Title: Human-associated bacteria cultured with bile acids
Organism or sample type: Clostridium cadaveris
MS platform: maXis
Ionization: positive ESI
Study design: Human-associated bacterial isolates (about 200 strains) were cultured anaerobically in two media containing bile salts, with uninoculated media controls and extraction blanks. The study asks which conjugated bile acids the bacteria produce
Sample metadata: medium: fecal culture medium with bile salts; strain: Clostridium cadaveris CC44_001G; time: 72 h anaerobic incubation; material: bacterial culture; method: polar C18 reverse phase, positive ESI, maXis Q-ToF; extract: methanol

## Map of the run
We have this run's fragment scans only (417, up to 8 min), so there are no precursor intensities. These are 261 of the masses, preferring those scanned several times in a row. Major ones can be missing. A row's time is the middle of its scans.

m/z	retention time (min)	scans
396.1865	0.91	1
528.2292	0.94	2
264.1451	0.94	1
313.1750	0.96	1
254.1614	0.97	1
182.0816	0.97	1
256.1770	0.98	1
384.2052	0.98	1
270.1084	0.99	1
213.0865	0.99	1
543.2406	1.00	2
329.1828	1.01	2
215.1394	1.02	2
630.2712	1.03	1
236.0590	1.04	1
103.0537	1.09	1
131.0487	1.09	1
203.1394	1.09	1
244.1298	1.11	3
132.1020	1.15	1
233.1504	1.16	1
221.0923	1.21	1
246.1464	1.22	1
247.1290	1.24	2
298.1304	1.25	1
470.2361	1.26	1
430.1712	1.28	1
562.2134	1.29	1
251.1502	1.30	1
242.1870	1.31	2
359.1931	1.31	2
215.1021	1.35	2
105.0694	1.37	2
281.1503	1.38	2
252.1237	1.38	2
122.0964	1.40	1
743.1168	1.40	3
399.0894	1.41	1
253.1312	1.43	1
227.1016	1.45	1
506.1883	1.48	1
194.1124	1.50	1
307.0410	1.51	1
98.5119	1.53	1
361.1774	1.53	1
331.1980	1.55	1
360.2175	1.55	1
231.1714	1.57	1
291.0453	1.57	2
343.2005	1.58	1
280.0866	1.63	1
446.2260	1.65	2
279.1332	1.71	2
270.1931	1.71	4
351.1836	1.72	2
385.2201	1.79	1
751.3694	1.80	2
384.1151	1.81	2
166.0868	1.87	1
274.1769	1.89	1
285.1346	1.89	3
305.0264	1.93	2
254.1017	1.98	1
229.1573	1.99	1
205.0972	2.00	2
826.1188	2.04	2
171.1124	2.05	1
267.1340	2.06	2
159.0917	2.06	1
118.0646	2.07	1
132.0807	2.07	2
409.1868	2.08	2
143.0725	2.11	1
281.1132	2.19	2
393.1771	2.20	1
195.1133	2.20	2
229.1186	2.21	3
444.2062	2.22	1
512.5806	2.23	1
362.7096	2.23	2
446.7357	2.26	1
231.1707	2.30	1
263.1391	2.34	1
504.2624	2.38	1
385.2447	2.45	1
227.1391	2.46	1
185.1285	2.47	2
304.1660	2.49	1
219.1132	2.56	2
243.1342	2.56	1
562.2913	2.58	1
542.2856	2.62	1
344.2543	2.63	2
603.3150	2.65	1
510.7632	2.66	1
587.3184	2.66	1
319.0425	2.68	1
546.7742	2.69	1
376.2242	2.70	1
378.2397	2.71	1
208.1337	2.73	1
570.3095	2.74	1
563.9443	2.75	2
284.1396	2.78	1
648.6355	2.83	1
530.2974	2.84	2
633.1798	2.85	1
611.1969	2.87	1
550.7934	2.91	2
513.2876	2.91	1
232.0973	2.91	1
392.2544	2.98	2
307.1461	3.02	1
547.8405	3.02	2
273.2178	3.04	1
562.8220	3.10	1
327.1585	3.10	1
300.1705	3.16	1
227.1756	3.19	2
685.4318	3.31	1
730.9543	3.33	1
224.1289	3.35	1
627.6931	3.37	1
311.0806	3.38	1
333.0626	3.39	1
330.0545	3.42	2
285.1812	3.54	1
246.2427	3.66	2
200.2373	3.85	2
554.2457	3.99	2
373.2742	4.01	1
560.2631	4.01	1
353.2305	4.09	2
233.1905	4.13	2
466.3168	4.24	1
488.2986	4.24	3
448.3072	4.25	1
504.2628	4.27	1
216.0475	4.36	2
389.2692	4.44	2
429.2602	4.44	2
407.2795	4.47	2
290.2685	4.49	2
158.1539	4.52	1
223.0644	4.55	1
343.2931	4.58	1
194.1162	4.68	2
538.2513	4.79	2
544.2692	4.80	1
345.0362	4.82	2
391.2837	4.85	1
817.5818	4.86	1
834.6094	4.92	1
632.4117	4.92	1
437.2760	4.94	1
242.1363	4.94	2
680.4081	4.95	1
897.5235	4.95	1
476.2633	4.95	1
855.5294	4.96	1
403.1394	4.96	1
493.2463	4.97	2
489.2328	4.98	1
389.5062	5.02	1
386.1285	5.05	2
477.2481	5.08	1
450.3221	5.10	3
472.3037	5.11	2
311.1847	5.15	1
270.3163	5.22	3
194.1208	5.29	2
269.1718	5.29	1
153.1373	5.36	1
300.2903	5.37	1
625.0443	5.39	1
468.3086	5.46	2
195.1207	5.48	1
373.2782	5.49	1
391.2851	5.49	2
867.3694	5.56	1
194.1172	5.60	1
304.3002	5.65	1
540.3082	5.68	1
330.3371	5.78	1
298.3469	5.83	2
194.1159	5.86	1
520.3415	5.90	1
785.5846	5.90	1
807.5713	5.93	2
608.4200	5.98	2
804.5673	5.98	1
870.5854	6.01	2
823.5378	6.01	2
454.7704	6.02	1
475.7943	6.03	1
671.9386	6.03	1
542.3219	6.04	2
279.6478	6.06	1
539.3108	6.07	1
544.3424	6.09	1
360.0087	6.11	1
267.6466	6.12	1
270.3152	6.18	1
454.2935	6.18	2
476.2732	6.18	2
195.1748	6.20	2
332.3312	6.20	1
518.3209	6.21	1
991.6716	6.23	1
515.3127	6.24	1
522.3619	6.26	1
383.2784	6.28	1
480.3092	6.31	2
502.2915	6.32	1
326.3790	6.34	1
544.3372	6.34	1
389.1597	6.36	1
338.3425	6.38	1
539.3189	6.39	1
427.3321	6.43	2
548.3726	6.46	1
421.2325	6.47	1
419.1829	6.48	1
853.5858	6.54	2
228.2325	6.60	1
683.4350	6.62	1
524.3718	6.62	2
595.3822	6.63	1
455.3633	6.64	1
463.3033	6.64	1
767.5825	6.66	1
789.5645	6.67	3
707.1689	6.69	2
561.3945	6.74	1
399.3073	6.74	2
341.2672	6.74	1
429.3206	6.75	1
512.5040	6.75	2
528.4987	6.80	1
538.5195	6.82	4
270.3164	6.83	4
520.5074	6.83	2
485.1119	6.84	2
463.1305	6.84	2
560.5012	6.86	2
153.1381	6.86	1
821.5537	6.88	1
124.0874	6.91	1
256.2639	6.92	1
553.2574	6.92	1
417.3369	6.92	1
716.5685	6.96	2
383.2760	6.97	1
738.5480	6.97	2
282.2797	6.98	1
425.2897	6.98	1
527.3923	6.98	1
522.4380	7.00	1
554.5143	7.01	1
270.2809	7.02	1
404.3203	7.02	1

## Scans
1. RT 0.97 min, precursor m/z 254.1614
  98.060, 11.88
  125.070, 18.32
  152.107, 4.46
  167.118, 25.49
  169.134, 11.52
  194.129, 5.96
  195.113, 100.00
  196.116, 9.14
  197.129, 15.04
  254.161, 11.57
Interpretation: Tentatively Verpacamide A, NC(N)=NCCCC1NC(=O)C2CCCN2C1=O or a related isomer (C11H19N5O2, [M+H]+). Likely class: Carboxylic acids and derivatives.
Peak assignments:
98.060: C5H8NO+
125.070: C6H9N2O+
152.107: C9H14NO+
167.118: C9H15N2O+ (C2H5N3O lost)
169.134: C9H17N2O+ (C2H3N3O lost)
194.129: C10H16N3O+ (CH4N2O lost)
195.113: C10H15N2O2+ (CH5N3 lost)
197.129: C10H17N2O2+ (CH3N3 lost)
254.161: C11H20N5O2+ precursor

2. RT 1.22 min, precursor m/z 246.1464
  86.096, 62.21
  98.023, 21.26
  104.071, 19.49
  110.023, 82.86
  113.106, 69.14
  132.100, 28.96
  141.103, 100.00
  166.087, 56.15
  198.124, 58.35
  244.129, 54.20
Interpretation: Tentatively Asn-Leu, CC(C)CC(NC(=O)C(N)CC(N)=O)C(=O)O or a related isomer (C10H19N3O4, [M+H]+). Likely class: Carboxylic acids and derivatives.
Peak assignments:
86.096: C5H12N+
98.023: C4H4NO2+
104.071: C4H10NO2+
110.023: C5H4NO2+
141.103: C7H13N2O+
166.087: C9H12NO2+
198.124: C9H16N3O2+ (CH4O2 lost)
Ranked candidates for C10H19N3O4 [M+H]+:
Asn-Leu, CC(C)CC(NC(=O)C(N)CC(N)=O)C(=O)O: 41%
Asparaginyl-Isoleucine, CCC(C)C(NC(=O)C(N)CC(N)=O)C(=O)O: 3%
other: 56%

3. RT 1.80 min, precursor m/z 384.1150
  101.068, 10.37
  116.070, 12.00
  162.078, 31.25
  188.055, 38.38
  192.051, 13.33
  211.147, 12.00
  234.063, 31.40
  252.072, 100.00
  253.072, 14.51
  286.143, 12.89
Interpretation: S-N6-succinyladenosine, O=C(O)CC(Nc1ncnc2c1ncn2C1OC(CO)C(O)C1O)C(=O)O; C14H17N5O8, [M+H]+. No standard was run. Likely class: Purine nucleosides.
Peak assignments:
116.070: C5H10NO2+
162.078: C9H10N2O+•
188.055: C7H10NO5+
252.072: C9H10N5O4+
Ranked candidates for C14H17N5O8 [M+H]+:
S-N6-succinyladenosine, O=C(O)CC(Nc1ncnc2c1ncn2C1OC(CO)C(O)C1O)C(=O)O: 96%
other: 4%

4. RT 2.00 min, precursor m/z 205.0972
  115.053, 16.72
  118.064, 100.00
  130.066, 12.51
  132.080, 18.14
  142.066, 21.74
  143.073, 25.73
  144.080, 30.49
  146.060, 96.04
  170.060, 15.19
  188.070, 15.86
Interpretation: [M+H]+, C11H12N2O2, NC(Cc1c[nH]c2ccccc12)C(=O)O, Tryptophan [level 2] Stereochemistry is not determined. Belongs to Organoheterocyclic compounds / Indoles and derivatives.
Peak assignments:
115.053: C9H7+ (C2H6N2O2 lost)
118.064: C8H8N+ (C3H5NO2 lost)
130.066: C9H8N+ indolylmethyl (quinolinium)
132.080: C9H10N+ (C2H3NO2 lost)
142.066: C10H8N+ (CH5NO2 lost)
143.073: C10H9N+•
144.080: C10H10N+ (CH3NO2 lost)
146.060: C9H8NO+ (C2H5NO lost)
170.060: C11H8NO+ (H2O + NH3 lost)
188.070: C11H10NO2+ (NH3 lost)

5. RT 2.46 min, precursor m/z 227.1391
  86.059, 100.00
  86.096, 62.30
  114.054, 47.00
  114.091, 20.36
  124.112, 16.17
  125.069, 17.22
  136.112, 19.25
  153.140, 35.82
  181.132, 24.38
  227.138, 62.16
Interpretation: Formula C11H18N2O3, ion [M+H]+. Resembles cyclo(L-Leu-L-4-Hyp) (CC(C)CC1NC(=O)C2CC(O)CN2C1=O) but not peak for peak; possibly an isomer. Belongs to Organic acids and derivatives > Carboxylic acids and derivatives.
Peak assignments:
86.059: C4H8NO+
86.096: C5H12N+
114.054: C5H8NO2+
114.091: C6H12NO+
124.112: C8H14N+
136.112: C9H14N+ (C2H5NO3 lost)
227.138: C11H19N2O3+ precursor

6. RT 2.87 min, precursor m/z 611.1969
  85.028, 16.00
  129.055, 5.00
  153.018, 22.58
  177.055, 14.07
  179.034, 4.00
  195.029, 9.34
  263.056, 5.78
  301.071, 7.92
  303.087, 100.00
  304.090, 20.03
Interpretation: Tentatively Hesperidin, COc1ccc(C2CC(=O)c3c(O)cc(OC4OC(COC5OC(C)C(O)C(O)C5O)C(O)C(O)C4O)cc3O2)cc1O or a related isomer (C28H34O15, [M+H]+). Likely class: Flavonoids.
Peak assignments:
85.028: C4H5O2+
129.055: C6H9O3+
153.018: C7H5O4+
177.055: C10H9O3+
179.034: C9H7O4+
195.029: C9H7O5+
263.056: C13H11O6+
301.071: C16H13O6+
303.087: C16H15O6+

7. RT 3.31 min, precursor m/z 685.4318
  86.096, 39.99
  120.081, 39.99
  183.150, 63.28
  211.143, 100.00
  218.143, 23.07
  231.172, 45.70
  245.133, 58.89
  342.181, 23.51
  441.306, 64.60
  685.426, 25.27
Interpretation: Tentatively CCC(C)C(NC(=O)C(NC(=O)C1CCCN1C(=O)C(Cc1ccccc1)NC(=O)C1CCCN1)C(C)CC)C(=O)NC(C(=O)O)C(C)C or a related isomer (C36H56N6O7, [M+H]+). Likely class: Polypeptides. This scan alone may not settle the call.
Peak assignments:
86.096: C5H12N+
120.081: C8H10N+
183.150: C10H19N2O+
211.143: C11H19N2O2+
231.172: C14H21N3+•
245.133: C19H17+
342.181: C19H24N3O3+
441.306: C22H41N4O5+
685.426: C36H57N6O7+ precursor
Ranked candidates for C36H56N6O7 [M+H]+:
CCC(C)C(NC(=O)C(NC(=O)C1CCCN1C(=O)C(Cc1ccccc1)NC(=O)C1CCCN1)C(C)CC)C(=O)NC(C(=O)O)C(C)C: 13%
other: 87%

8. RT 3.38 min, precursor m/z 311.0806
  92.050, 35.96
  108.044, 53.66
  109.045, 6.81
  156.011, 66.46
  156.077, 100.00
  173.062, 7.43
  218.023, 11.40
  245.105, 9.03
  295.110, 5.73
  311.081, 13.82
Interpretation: Formula C12H14N4O4S, ion [M+H]+. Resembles Sulfadimethoxine (COc1cc(NS(=O)(=O)c2ccc(N)cc2)nc(OC)n1) but not peak for peak; possibly an isomer. Alternative with the same formula: Sulfadoxine (COc1ncnc(NS(=O)(=O)c2ccc(N)cc2)c1OC). Compound class: Benzenoids / Benzene and substituted derivatives.
Peak assignments:
92.050: C6H6N+
108.044: C6H6NO+
156.011: C6H6NO2S+
156.077: C6H10N3O2+
218.023: C6H8N3O4S+ (C6H7N lost)
311.081: C12H15N4O4S+ precursor

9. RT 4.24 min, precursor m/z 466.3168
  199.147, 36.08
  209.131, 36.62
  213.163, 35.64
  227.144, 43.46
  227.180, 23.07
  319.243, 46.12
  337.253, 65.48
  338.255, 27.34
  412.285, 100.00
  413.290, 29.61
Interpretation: Formula C26H43NO6, ion [M+H]+. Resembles glycocholic acid (CC(CCC(=O)NCC(=O)O)C1CCC2C3C(O)CC4CC(O)CCC4(C)C3CC(O)C12C) but not peak for peak; possibly an isomer. Class: Lipids and lipid-like molecules > Steroids and steroid derivatives.
Peak assignments:
199.147: C15H19+
209.131: C16H17+
213.163: C16H21+
227.144: C16H19O+
227.180: C17H23+
319.243: C24H31+
337.253: C24H33O+
412.285: C26H38NO3+ (3 H2O lost)

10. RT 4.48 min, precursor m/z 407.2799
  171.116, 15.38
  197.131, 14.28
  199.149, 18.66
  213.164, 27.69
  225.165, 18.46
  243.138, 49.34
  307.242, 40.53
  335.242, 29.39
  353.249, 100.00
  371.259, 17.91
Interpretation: Formula C24H38O5, ion [M+H]+. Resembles 3-alpha-7-beta-12-keto (CC(CCC(=O)O)C1CCC2C3C(O)CC4CC(O)CCC4(C)C3CC(=O)C12C) but not peak for peak; possibly an isomer. Compound class: Lipids and lipid-like molecules / Steroids and steroid derivatives.
Peak assignments:
171.116: C13H15+
197.131: C15H17+
199.149: C15H19+
213.164: C16H21+
307.242: C23H31+
353.249: C24H33O2+ (3 H2O lost)
371.259: C24H35O3+ (2 H2O lost)

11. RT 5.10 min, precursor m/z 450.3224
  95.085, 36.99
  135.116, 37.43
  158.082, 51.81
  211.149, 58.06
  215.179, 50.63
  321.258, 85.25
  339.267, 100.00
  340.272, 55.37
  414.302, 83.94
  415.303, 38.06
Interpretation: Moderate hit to glycodeoxycholic acid, CC(CCC(=O)NCC(=O)O)C1CCC2C3CCC4CC(O)CCC4(C)C3CC(O)C12C; C26H43NO5 as [M+H]+. The formula is firmer than the structure. The spectrum does not separate it from Glycoursodeoxycholic acid (CC(CCC(=O)NCC(=O)O)C1CCC2C3C(O)CC4CC(O)CCC4(C)C3CCC12C). Compound class: Lipids and lipid-like molecules / Steroids and steroid derivatives.
Peak assignments:
158.082: C7H12NO3+
215.179: C16H23+
321.258: C24H33+
339.267: C24H35O+
414.302: C26H40NO3+ (2 H2O lost)

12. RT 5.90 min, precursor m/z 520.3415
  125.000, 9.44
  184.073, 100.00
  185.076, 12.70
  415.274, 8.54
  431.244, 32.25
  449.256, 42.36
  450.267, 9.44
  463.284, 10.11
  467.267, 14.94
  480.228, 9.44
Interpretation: lysophosphatidylcholine; LPC 18:2; C26H50NO7P; [M+H]+.
Peak assignments:
125.000: C2H6O4P+
184.073: C5H15NO4P+
431.244: C21H38NO6P+•

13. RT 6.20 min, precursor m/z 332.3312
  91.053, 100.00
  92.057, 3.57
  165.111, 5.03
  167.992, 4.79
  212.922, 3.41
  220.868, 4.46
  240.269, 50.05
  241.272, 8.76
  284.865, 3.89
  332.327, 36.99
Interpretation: Tentatively Benzyl-dimethyl-tetradecylammonium, CCCCCCCCCCCCCC[N+](C)(C)Cc1ccccc1 or a related isomer (C23H42N, [M]+). Likely class: Benzene and substituted derivatives. This scan alone may not settle the call.
Peak assignments:
91.053: C7H7+
240.269: C16H34N+ (C7H8 lost)
332.327: C23H42N+ precursor

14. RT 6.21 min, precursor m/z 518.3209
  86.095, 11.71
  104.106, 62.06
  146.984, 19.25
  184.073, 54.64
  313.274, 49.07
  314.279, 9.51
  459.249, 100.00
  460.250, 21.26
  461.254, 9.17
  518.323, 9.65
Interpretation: C24H50NO7P, [M+Na]+: LPC 16:0 or an isomer (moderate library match). Branching and the place of the chain on the backbone are not determined. Class: lysophosphatidylcholine.
Peak assignments:
104.106: C5H14NO+
146.984: C4H4O4P+
313.274: C19H37O3+
459.249: C21H41NaO7P+ (C3H9N lost)
518.323: C24H50NNaO7P+ precursor

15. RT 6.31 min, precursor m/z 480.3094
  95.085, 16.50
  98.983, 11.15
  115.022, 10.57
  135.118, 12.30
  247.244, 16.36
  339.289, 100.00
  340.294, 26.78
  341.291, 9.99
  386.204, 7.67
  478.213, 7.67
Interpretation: lysophosphatidylethanolamine; LPE 18:1; C23H46NO7P; [M+H]+.
Peak assignments:
95.085: C7H11+
339.289: C21H39O3+

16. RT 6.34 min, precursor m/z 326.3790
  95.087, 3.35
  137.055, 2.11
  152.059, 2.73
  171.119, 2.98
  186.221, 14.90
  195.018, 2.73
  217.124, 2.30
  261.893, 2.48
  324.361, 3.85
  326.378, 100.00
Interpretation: Tentatively Didecyl-dimethylammonium, CCCCCCCCCC[N+](C)(C)CCCCCCCCCC or a related isomer (C22H48N, [M]+).

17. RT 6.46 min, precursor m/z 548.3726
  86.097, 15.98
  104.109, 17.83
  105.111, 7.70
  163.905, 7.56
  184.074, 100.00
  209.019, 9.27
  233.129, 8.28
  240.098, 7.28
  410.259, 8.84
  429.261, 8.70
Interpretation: A weak lead: LPC 20:2 or its isomer PC O-20:2, C28H54NO7P, [M+H]+.
Peak assignments:
86.097: C5H12N+
233.129: C11H22O3P+
240.098: C8H19NO5P+

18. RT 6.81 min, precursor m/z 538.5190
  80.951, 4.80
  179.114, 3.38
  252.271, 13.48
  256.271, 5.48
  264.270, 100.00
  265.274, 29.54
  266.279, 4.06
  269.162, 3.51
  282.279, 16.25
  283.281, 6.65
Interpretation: ceramide; Cer 18:1;O2/16:0; C34H67NO3; [M+H]+. Double-bond positions are not determined.
Peak assignments:
282.279: C18H36NO+

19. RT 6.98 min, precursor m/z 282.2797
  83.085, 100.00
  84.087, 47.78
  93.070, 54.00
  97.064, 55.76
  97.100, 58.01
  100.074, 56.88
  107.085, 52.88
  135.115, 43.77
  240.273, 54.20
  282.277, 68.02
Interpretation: A weak lead: FA 18:1 amide, C18H35NO, [M+H]+.
Peak assignments:
83.085: C6H11+
93.070: C7H9+
97.064: C6H9O+
97.100: C7H13+
107.085: C8H11+
282.277: C18H36NO+ precursor

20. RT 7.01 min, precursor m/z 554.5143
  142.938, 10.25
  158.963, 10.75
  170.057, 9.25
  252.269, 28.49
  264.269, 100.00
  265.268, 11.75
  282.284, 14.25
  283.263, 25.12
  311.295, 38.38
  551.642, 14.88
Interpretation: Likely the lipid Cer 34:1;O3 (C34H67NO4, [M+H]+).
Peak assignments:
252.269: C17H34N+
264.269: C18H34N+
283.263: C18H35O2+
311.295: C20H39O2+

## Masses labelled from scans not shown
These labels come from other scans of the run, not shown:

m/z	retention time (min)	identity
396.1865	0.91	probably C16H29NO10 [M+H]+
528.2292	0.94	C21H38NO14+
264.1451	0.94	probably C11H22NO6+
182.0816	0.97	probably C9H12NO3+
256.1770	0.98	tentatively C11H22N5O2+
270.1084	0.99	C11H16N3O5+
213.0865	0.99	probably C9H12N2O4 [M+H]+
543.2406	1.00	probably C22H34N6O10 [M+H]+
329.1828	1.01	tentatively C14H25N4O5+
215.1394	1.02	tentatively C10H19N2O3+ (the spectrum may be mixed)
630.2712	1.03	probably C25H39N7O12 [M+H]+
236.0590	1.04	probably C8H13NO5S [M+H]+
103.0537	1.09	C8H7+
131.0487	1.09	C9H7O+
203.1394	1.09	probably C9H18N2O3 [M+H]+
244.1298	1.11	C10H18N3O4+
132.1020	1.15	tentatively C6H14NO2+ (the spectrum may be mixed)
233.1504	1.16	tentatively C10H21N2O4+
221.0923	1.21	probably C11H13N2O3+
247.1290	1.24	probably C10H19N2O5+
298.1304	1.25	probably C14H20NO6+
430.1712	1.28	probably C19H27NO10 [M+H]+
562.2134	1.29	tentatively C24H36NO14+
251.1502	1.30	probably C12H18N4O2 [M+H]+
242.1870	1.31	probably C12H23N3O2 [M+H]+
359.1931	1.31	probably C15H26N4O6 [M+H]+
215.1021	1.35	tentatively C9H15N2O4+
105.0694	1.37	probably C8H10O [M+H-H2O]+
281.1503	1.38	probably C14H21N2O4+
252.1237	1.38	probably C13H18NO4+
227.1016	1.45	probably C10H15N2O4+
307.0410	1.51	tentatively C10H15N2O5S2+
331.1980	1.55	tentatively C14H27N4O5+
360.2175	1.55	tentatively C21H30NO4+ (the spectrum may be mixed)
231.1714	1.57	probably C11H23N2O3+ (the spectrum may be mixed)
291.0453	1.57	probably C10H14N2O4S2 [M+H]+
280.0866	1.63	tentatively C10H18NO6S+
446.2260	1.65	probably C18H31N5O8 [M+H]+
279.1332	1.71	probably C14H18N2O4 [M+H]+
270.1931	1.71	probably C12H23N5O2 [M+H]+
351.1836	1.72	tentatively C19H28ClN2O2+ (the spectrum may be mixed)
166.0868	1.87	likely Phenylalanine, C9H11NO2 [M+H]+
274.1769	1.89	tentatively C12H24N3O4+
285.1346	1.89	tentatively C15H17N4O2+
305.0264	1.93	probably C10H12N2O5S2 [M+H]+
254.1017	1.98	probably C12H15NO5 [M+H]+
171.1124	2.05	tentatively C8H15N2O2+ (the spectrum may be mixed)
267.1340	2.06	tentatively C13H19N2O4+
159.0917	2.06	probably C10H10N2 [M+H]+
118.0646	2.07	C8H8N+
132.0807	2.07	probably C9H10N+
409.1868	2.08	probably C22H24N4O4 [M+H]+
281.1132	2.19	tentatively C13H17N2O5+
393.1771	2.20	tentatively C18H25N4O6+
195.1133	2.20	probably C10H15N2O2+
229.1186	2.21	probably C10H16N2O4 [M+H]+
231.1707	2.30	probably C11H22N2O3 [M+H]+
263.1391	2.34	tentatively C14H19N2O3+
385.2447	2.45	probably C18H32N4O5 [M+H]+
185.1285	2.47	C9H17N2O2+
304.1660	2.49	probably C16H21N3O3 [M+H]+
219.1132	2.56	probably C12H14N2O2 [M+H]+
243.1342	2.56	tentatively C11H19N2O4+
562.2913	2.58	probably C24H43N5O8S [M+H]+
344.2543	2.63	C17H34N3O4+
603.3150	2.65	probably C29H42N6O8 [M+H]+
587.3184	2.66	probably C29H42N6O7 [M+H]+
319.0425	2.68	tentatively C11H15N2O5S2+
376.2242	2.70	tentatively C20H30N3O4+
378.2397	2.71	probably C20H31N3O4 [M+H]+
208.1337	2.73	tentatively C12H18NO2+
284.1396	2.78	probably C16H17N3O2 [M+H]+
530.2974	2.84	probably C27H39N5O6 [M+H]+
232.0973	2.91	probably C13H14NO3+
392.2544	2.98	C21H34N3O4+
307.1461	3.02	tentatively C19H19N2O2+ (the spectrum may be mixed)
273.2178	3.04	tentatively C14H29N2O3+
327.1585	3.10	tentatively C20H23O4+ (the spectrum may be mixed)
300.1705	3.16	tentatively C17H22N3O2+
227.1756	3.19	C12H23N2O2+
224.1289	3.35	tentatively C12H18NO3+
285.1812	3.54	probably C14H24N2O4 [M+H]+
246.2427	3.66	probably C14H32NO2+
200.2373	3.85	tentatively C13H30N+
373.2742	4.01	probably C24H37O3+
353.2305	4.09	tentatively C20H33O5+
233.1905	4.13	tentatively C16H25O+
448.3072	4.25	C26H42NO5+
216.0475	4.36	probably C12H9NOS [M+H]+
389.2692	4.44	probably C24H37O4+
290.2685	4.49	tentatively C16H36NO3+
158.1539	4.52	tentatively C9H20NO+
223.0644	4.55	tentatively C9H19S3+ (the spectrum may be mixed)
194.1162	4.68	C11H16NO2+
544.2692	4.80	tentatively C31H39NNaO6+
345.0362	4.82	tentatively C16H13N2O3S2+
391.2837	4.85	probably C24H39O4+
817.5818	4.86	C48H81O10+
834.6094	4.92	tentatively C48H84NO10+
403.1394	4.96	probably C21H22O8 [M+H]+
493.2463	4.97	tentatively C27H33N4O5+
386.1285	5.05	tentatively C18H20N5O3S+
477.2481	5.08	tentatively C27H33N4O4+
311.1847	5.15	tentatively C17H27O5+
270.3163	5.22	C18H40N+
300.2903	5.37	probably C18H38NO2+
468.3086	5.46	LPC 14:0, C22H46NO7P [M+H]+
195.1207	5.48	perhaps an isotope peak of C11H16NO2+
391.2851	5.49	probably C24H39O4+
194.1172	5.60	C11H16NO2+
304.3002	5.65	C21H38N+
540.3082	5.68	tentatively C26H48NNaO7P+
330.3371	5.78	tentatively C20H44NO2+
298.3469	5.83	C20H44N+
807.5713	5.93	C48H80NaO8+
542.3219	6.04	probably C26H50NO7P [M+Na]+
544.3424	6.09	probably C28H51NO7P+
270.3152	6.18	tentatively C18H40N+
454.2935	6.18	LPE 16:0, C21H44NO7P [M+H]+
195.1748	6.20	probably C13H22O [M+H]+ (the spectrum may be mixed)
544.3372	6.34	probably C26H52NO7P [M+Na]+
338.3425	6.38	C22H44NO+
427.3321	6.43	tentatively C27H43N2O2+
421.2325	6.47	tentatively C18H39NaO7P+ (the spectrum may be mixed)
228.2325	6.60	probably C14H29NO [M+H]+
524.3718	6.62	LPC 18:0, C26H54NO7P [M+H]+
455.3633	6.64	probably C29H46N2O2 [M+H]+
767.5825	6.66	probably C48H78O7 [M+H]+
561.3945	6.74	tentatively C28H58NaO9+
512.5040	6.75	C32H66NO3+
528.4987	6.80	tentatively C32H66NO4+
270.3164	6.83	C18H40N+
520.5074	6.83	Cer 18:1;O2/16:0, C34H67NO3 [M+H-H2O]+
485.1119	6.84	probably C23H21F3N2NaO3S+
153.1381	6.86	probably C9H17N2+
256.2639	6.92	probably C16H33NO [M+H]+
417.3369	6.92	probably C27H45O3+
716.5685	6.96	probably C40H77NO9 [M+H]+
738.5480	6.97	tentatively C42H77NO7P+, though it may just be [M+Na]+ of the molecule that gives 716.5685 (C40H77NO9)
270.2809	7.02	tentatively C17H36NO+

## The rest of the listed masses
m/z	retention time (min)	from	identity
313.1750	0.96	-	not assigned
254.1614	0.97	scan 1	tentatively Verpacamide A or an isomer, C11H19N5O2 [M+H]+
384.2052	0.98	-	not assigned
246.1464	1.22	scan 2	tentatively Asn-Leu or an isomer, C10H19N3O4 [M+H]+
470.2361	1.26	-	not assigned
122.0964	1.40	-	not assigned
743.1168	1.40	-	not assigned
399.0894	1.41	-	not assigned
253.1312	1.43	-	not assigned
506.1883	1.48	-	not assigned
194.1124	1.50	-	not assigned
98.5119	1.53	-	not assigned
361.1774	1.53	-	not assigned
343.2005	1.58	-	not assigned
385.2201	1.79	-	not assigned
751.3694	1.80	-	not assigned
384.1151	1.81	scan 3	S-N6-succinyladenosine, C14H17N5O8 [M+H]+
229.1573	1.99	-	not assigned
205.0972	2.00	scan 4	putatively Tryptophan, C11H12N2O2 [M+H]+
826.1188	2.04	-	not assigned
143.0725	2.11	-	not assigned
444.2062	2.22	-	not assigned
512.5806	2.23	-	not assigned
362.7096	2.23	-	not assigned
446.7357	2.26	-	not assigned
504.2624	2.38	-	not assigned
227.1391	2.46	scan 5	tentatively cyclo(L-Leu-L-4-Hyp) or an isomer, C11H18N2O3 [M+H]+
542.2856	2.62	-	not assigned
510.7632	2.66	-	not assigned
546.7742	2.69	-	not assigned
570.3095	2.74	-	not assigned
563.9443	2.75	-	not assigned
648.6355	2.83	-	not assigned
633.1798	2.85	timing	probably [M+Na]+ of the molecule that gives 611.1969 (tentatively Hesperidin or an isomer)
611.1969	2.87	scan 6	tentatively Hesperidin or an isomer, C28H34O15 [M+H]+
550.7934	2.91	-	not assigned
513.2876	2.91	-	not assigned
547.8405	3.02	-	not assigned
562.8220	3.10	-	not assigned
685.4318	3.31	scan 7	tentatively CCC(C)C(NC(=O)C(NC(=O)C1CCCN1C(=O)C(Cc1ccccc1)NC(=O)C1CCCN1)C(C)CC)C(=O)NC(C(=O)O)C(C)C or an isomer, C36H56N6O7 [M+H]+
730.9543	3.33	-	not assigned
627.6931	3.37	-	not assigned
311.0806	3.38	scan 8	tentatively Sulfadimethoxine or an isomer, C12H14N4O4S [M+H]+, often an added standard
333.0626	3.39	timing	probably [M+Na]+ of the molecule that gives 311.0806 (tentatively Sulfadimethoxine or an isomer), often an added standard
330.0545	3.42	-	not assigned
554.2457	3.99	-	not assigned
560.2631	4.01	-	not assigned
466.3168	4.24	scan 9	tentatively glycocholic acid or an isomer, C26H43NO6 [M+H]+
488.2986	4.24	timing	probably [M+Na]+ of the molecule that gives 466.3168 (tentatively glycocholic acid or an isomer)
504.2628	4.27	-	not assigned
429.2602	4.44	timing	probably [M+Na]+ of the molecule that gives 407.2795 (tentatively 3-alpha-7-beta-12-keto or an isomer)
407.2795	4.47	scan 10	tentatively 3-alpha-7-beta-12-keto or an isomer, C24H38O5 [M+H]+
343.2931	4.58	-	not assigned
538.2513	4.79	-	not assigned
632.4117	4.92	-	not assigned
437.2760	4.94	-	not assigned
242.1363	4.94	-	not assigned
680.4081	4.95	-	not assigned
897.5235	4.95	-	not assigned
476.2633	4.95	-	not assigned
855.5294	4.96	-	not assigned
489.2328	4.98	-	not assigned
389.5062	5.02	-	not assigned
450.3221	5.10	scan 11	tentatively glycodeoxycholic acid or an isomer, C26H43NO5 [M+H]+
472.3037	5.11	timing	probably [M+Na]+ of the molecule that gives 450.3221 (tentatively glycodeoxycholic acid or an isomer)
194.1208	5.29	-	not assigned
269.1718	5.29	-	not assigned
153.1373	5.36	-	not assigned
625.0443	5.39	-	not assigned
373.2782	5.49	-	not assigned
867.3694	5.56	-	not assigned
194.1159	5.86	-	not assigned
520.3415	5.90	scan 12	LPC 18:2, C26H50NO7P [M+H]+
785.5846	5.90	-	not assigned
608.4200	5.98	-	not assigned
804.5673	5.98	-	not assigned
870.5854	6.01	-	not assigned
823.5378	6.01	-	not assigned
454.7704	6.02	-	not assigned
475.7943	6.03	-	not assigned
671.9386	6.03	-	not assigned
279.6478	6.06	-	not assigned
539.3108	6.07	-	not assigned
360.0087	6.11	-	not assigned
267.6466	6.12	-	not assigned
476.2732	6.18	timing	probably [M+Na]+ of the molecule that gives 454.2935 (LPE 16:0)
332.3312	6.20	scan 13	tentatively Benzyl-dimethyl-tetradecylammonium or an isomer, C23H42N [M]+, usually a lab contaminant
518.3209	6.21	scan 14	tentatively LPC 16:0 or an isomer, C24H50NO7P [M+Na]+
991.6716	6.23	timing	probably [2M+H]+ of the molecule that gives 518.3209 (tentatively LPC 16:0 or an isomer)
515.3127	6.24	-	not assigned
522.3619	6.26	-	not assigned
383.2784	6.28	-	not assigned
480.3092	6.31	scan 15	LPE 18:1, C23H46NO7P [M+H]+
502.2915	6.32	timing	probably [M+Na]+ of the molecule that gives 480.3092 (LPE 18:1)
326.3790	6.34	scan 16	tentatively Didecyl-dimethylammonium or an isomer, C22H48N [M]+, usually a lab contaminant
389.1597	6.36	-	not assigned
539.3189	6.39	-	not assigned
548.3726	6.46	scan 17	tentatively LPC 20:2 or its isomer PC O-20:2, C28H54NO7P [M+H]+
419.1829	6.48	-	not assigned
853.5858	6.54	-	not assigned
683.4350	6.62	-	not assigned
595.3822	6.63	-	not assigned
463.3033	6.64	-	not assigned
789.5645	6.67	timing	probably [M+Na]+ of the molecule that gives 767.5825 (C48H78O7)
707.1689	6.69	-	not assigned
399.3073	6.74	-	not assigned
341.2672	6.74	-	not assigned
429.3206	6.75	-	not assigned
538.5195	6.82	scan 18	Cer 18:1;O2/16:0, C34H67NO3 [M+H]+
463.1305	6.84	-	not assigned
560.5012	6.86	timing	probably [M+Na]+ of the molecule that gives 538.5195 (Cer 18:1;O2/16:0)
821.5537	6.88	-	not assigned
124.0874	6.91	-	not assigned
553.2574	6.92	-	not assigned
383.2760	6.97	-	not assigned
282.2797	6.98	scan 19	tentatively FA 18:1 amide, C18H35NO [M+H]+, usually a lab contaminant
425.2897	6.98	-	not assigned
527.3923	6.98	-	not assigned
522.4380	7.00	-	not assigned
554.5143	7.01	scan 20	likely Cer 34:1;O3, C34H67NO4 [M+H]+
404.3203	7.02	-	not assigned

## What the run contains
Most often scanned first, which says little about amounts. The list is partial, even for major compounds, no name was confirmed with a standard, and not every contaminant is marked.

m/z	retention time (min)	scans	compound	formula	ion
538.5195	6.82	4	Cer 18:1;O2/16:0	C34H67NO3	[M+H]+
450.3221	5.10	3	tentatively glycodeoxycholic acid or an isomer	C26H43NO5	[M+H]+
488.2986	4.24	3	tentatively glycocholic acid or an isomer	C26H43NO6	probably [M+Na]+
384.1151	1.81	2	S-N6-succinyladenosine	C14H17N5O8	[M+H]+
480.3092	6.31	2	LPE 18:1	C23H46NO7P	[M+H]+
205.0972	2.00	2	putatively Tryptophan	C11H12N2O2	[M+H]+
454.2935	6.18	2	LPE 16:0	C21H44NO7P	[M+H]+
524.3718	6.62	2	LPC 18:0	C26H54NO7P	[M+H]+
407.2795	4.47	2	tentatively 3-alpha-7-beta-12-keto or an isomer	C24H38O5	[M+H]+
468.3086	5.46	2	LPC 14:0	C22H46NO7P	[M+H]+
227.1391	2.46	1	tentatively cyclo(L-Leu-L-4-Hyp) or an isomer	C11H18N2O3	[M+H]+
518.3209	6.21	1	tentatively LPC 16:0 or an isomer	C24H50NO7P	[M+Na]+
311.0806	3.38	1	tentatively Sulfadimethoxine or an isomer, often an added standard	C12H14N4O4S	[M+H]+
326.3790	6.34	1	tentatively Didecyl-dimethylammonium or an isomer, usually a lab contaminant	C22H48N	[M]+
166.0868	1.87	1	likely Phenylalanine	C9H11NO2	[M+H]+
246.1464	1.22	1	tentatively Asn-Leu or an isomer	C10H19N3O4	[M+H]+
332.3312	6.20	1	tentatively Benzyl-dimethyl-tetradecylammonium or an isomer, usually a lab contaminant	C23H42N	[M]+
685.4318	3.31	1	tentatively CCC(C)C(NC(=O)C(NC(=O)C1CCCN1C(=O)C(Cc1ccccc1)NC(=O)C1CCCN1)C(C)CC)C(=O)NC(C(=O)O)C(C)C or an isomer	C36H56N6O7	[M+H]+
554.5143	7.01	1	likely Cer 34:1;O3	C34H67NO4	[M+H]+
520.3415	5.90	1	LPC 18:2	C26H50NO7P	[M+H]+
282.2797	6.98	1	tentatively FA 18:1 amide, usually a lab contaminant	C18H35NO	[M+H]+
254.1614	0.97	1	tentatively Verpacamide A or an isomer	C11H19N5O2	[M+H]+
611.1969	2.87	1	tentatively Hesperidin or an isomer	C28H34O15	[M+H]+
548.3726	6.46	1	tentatively LPC 20:2 or its isomer PC O-20:2	C28H54NO7P	[M+H]+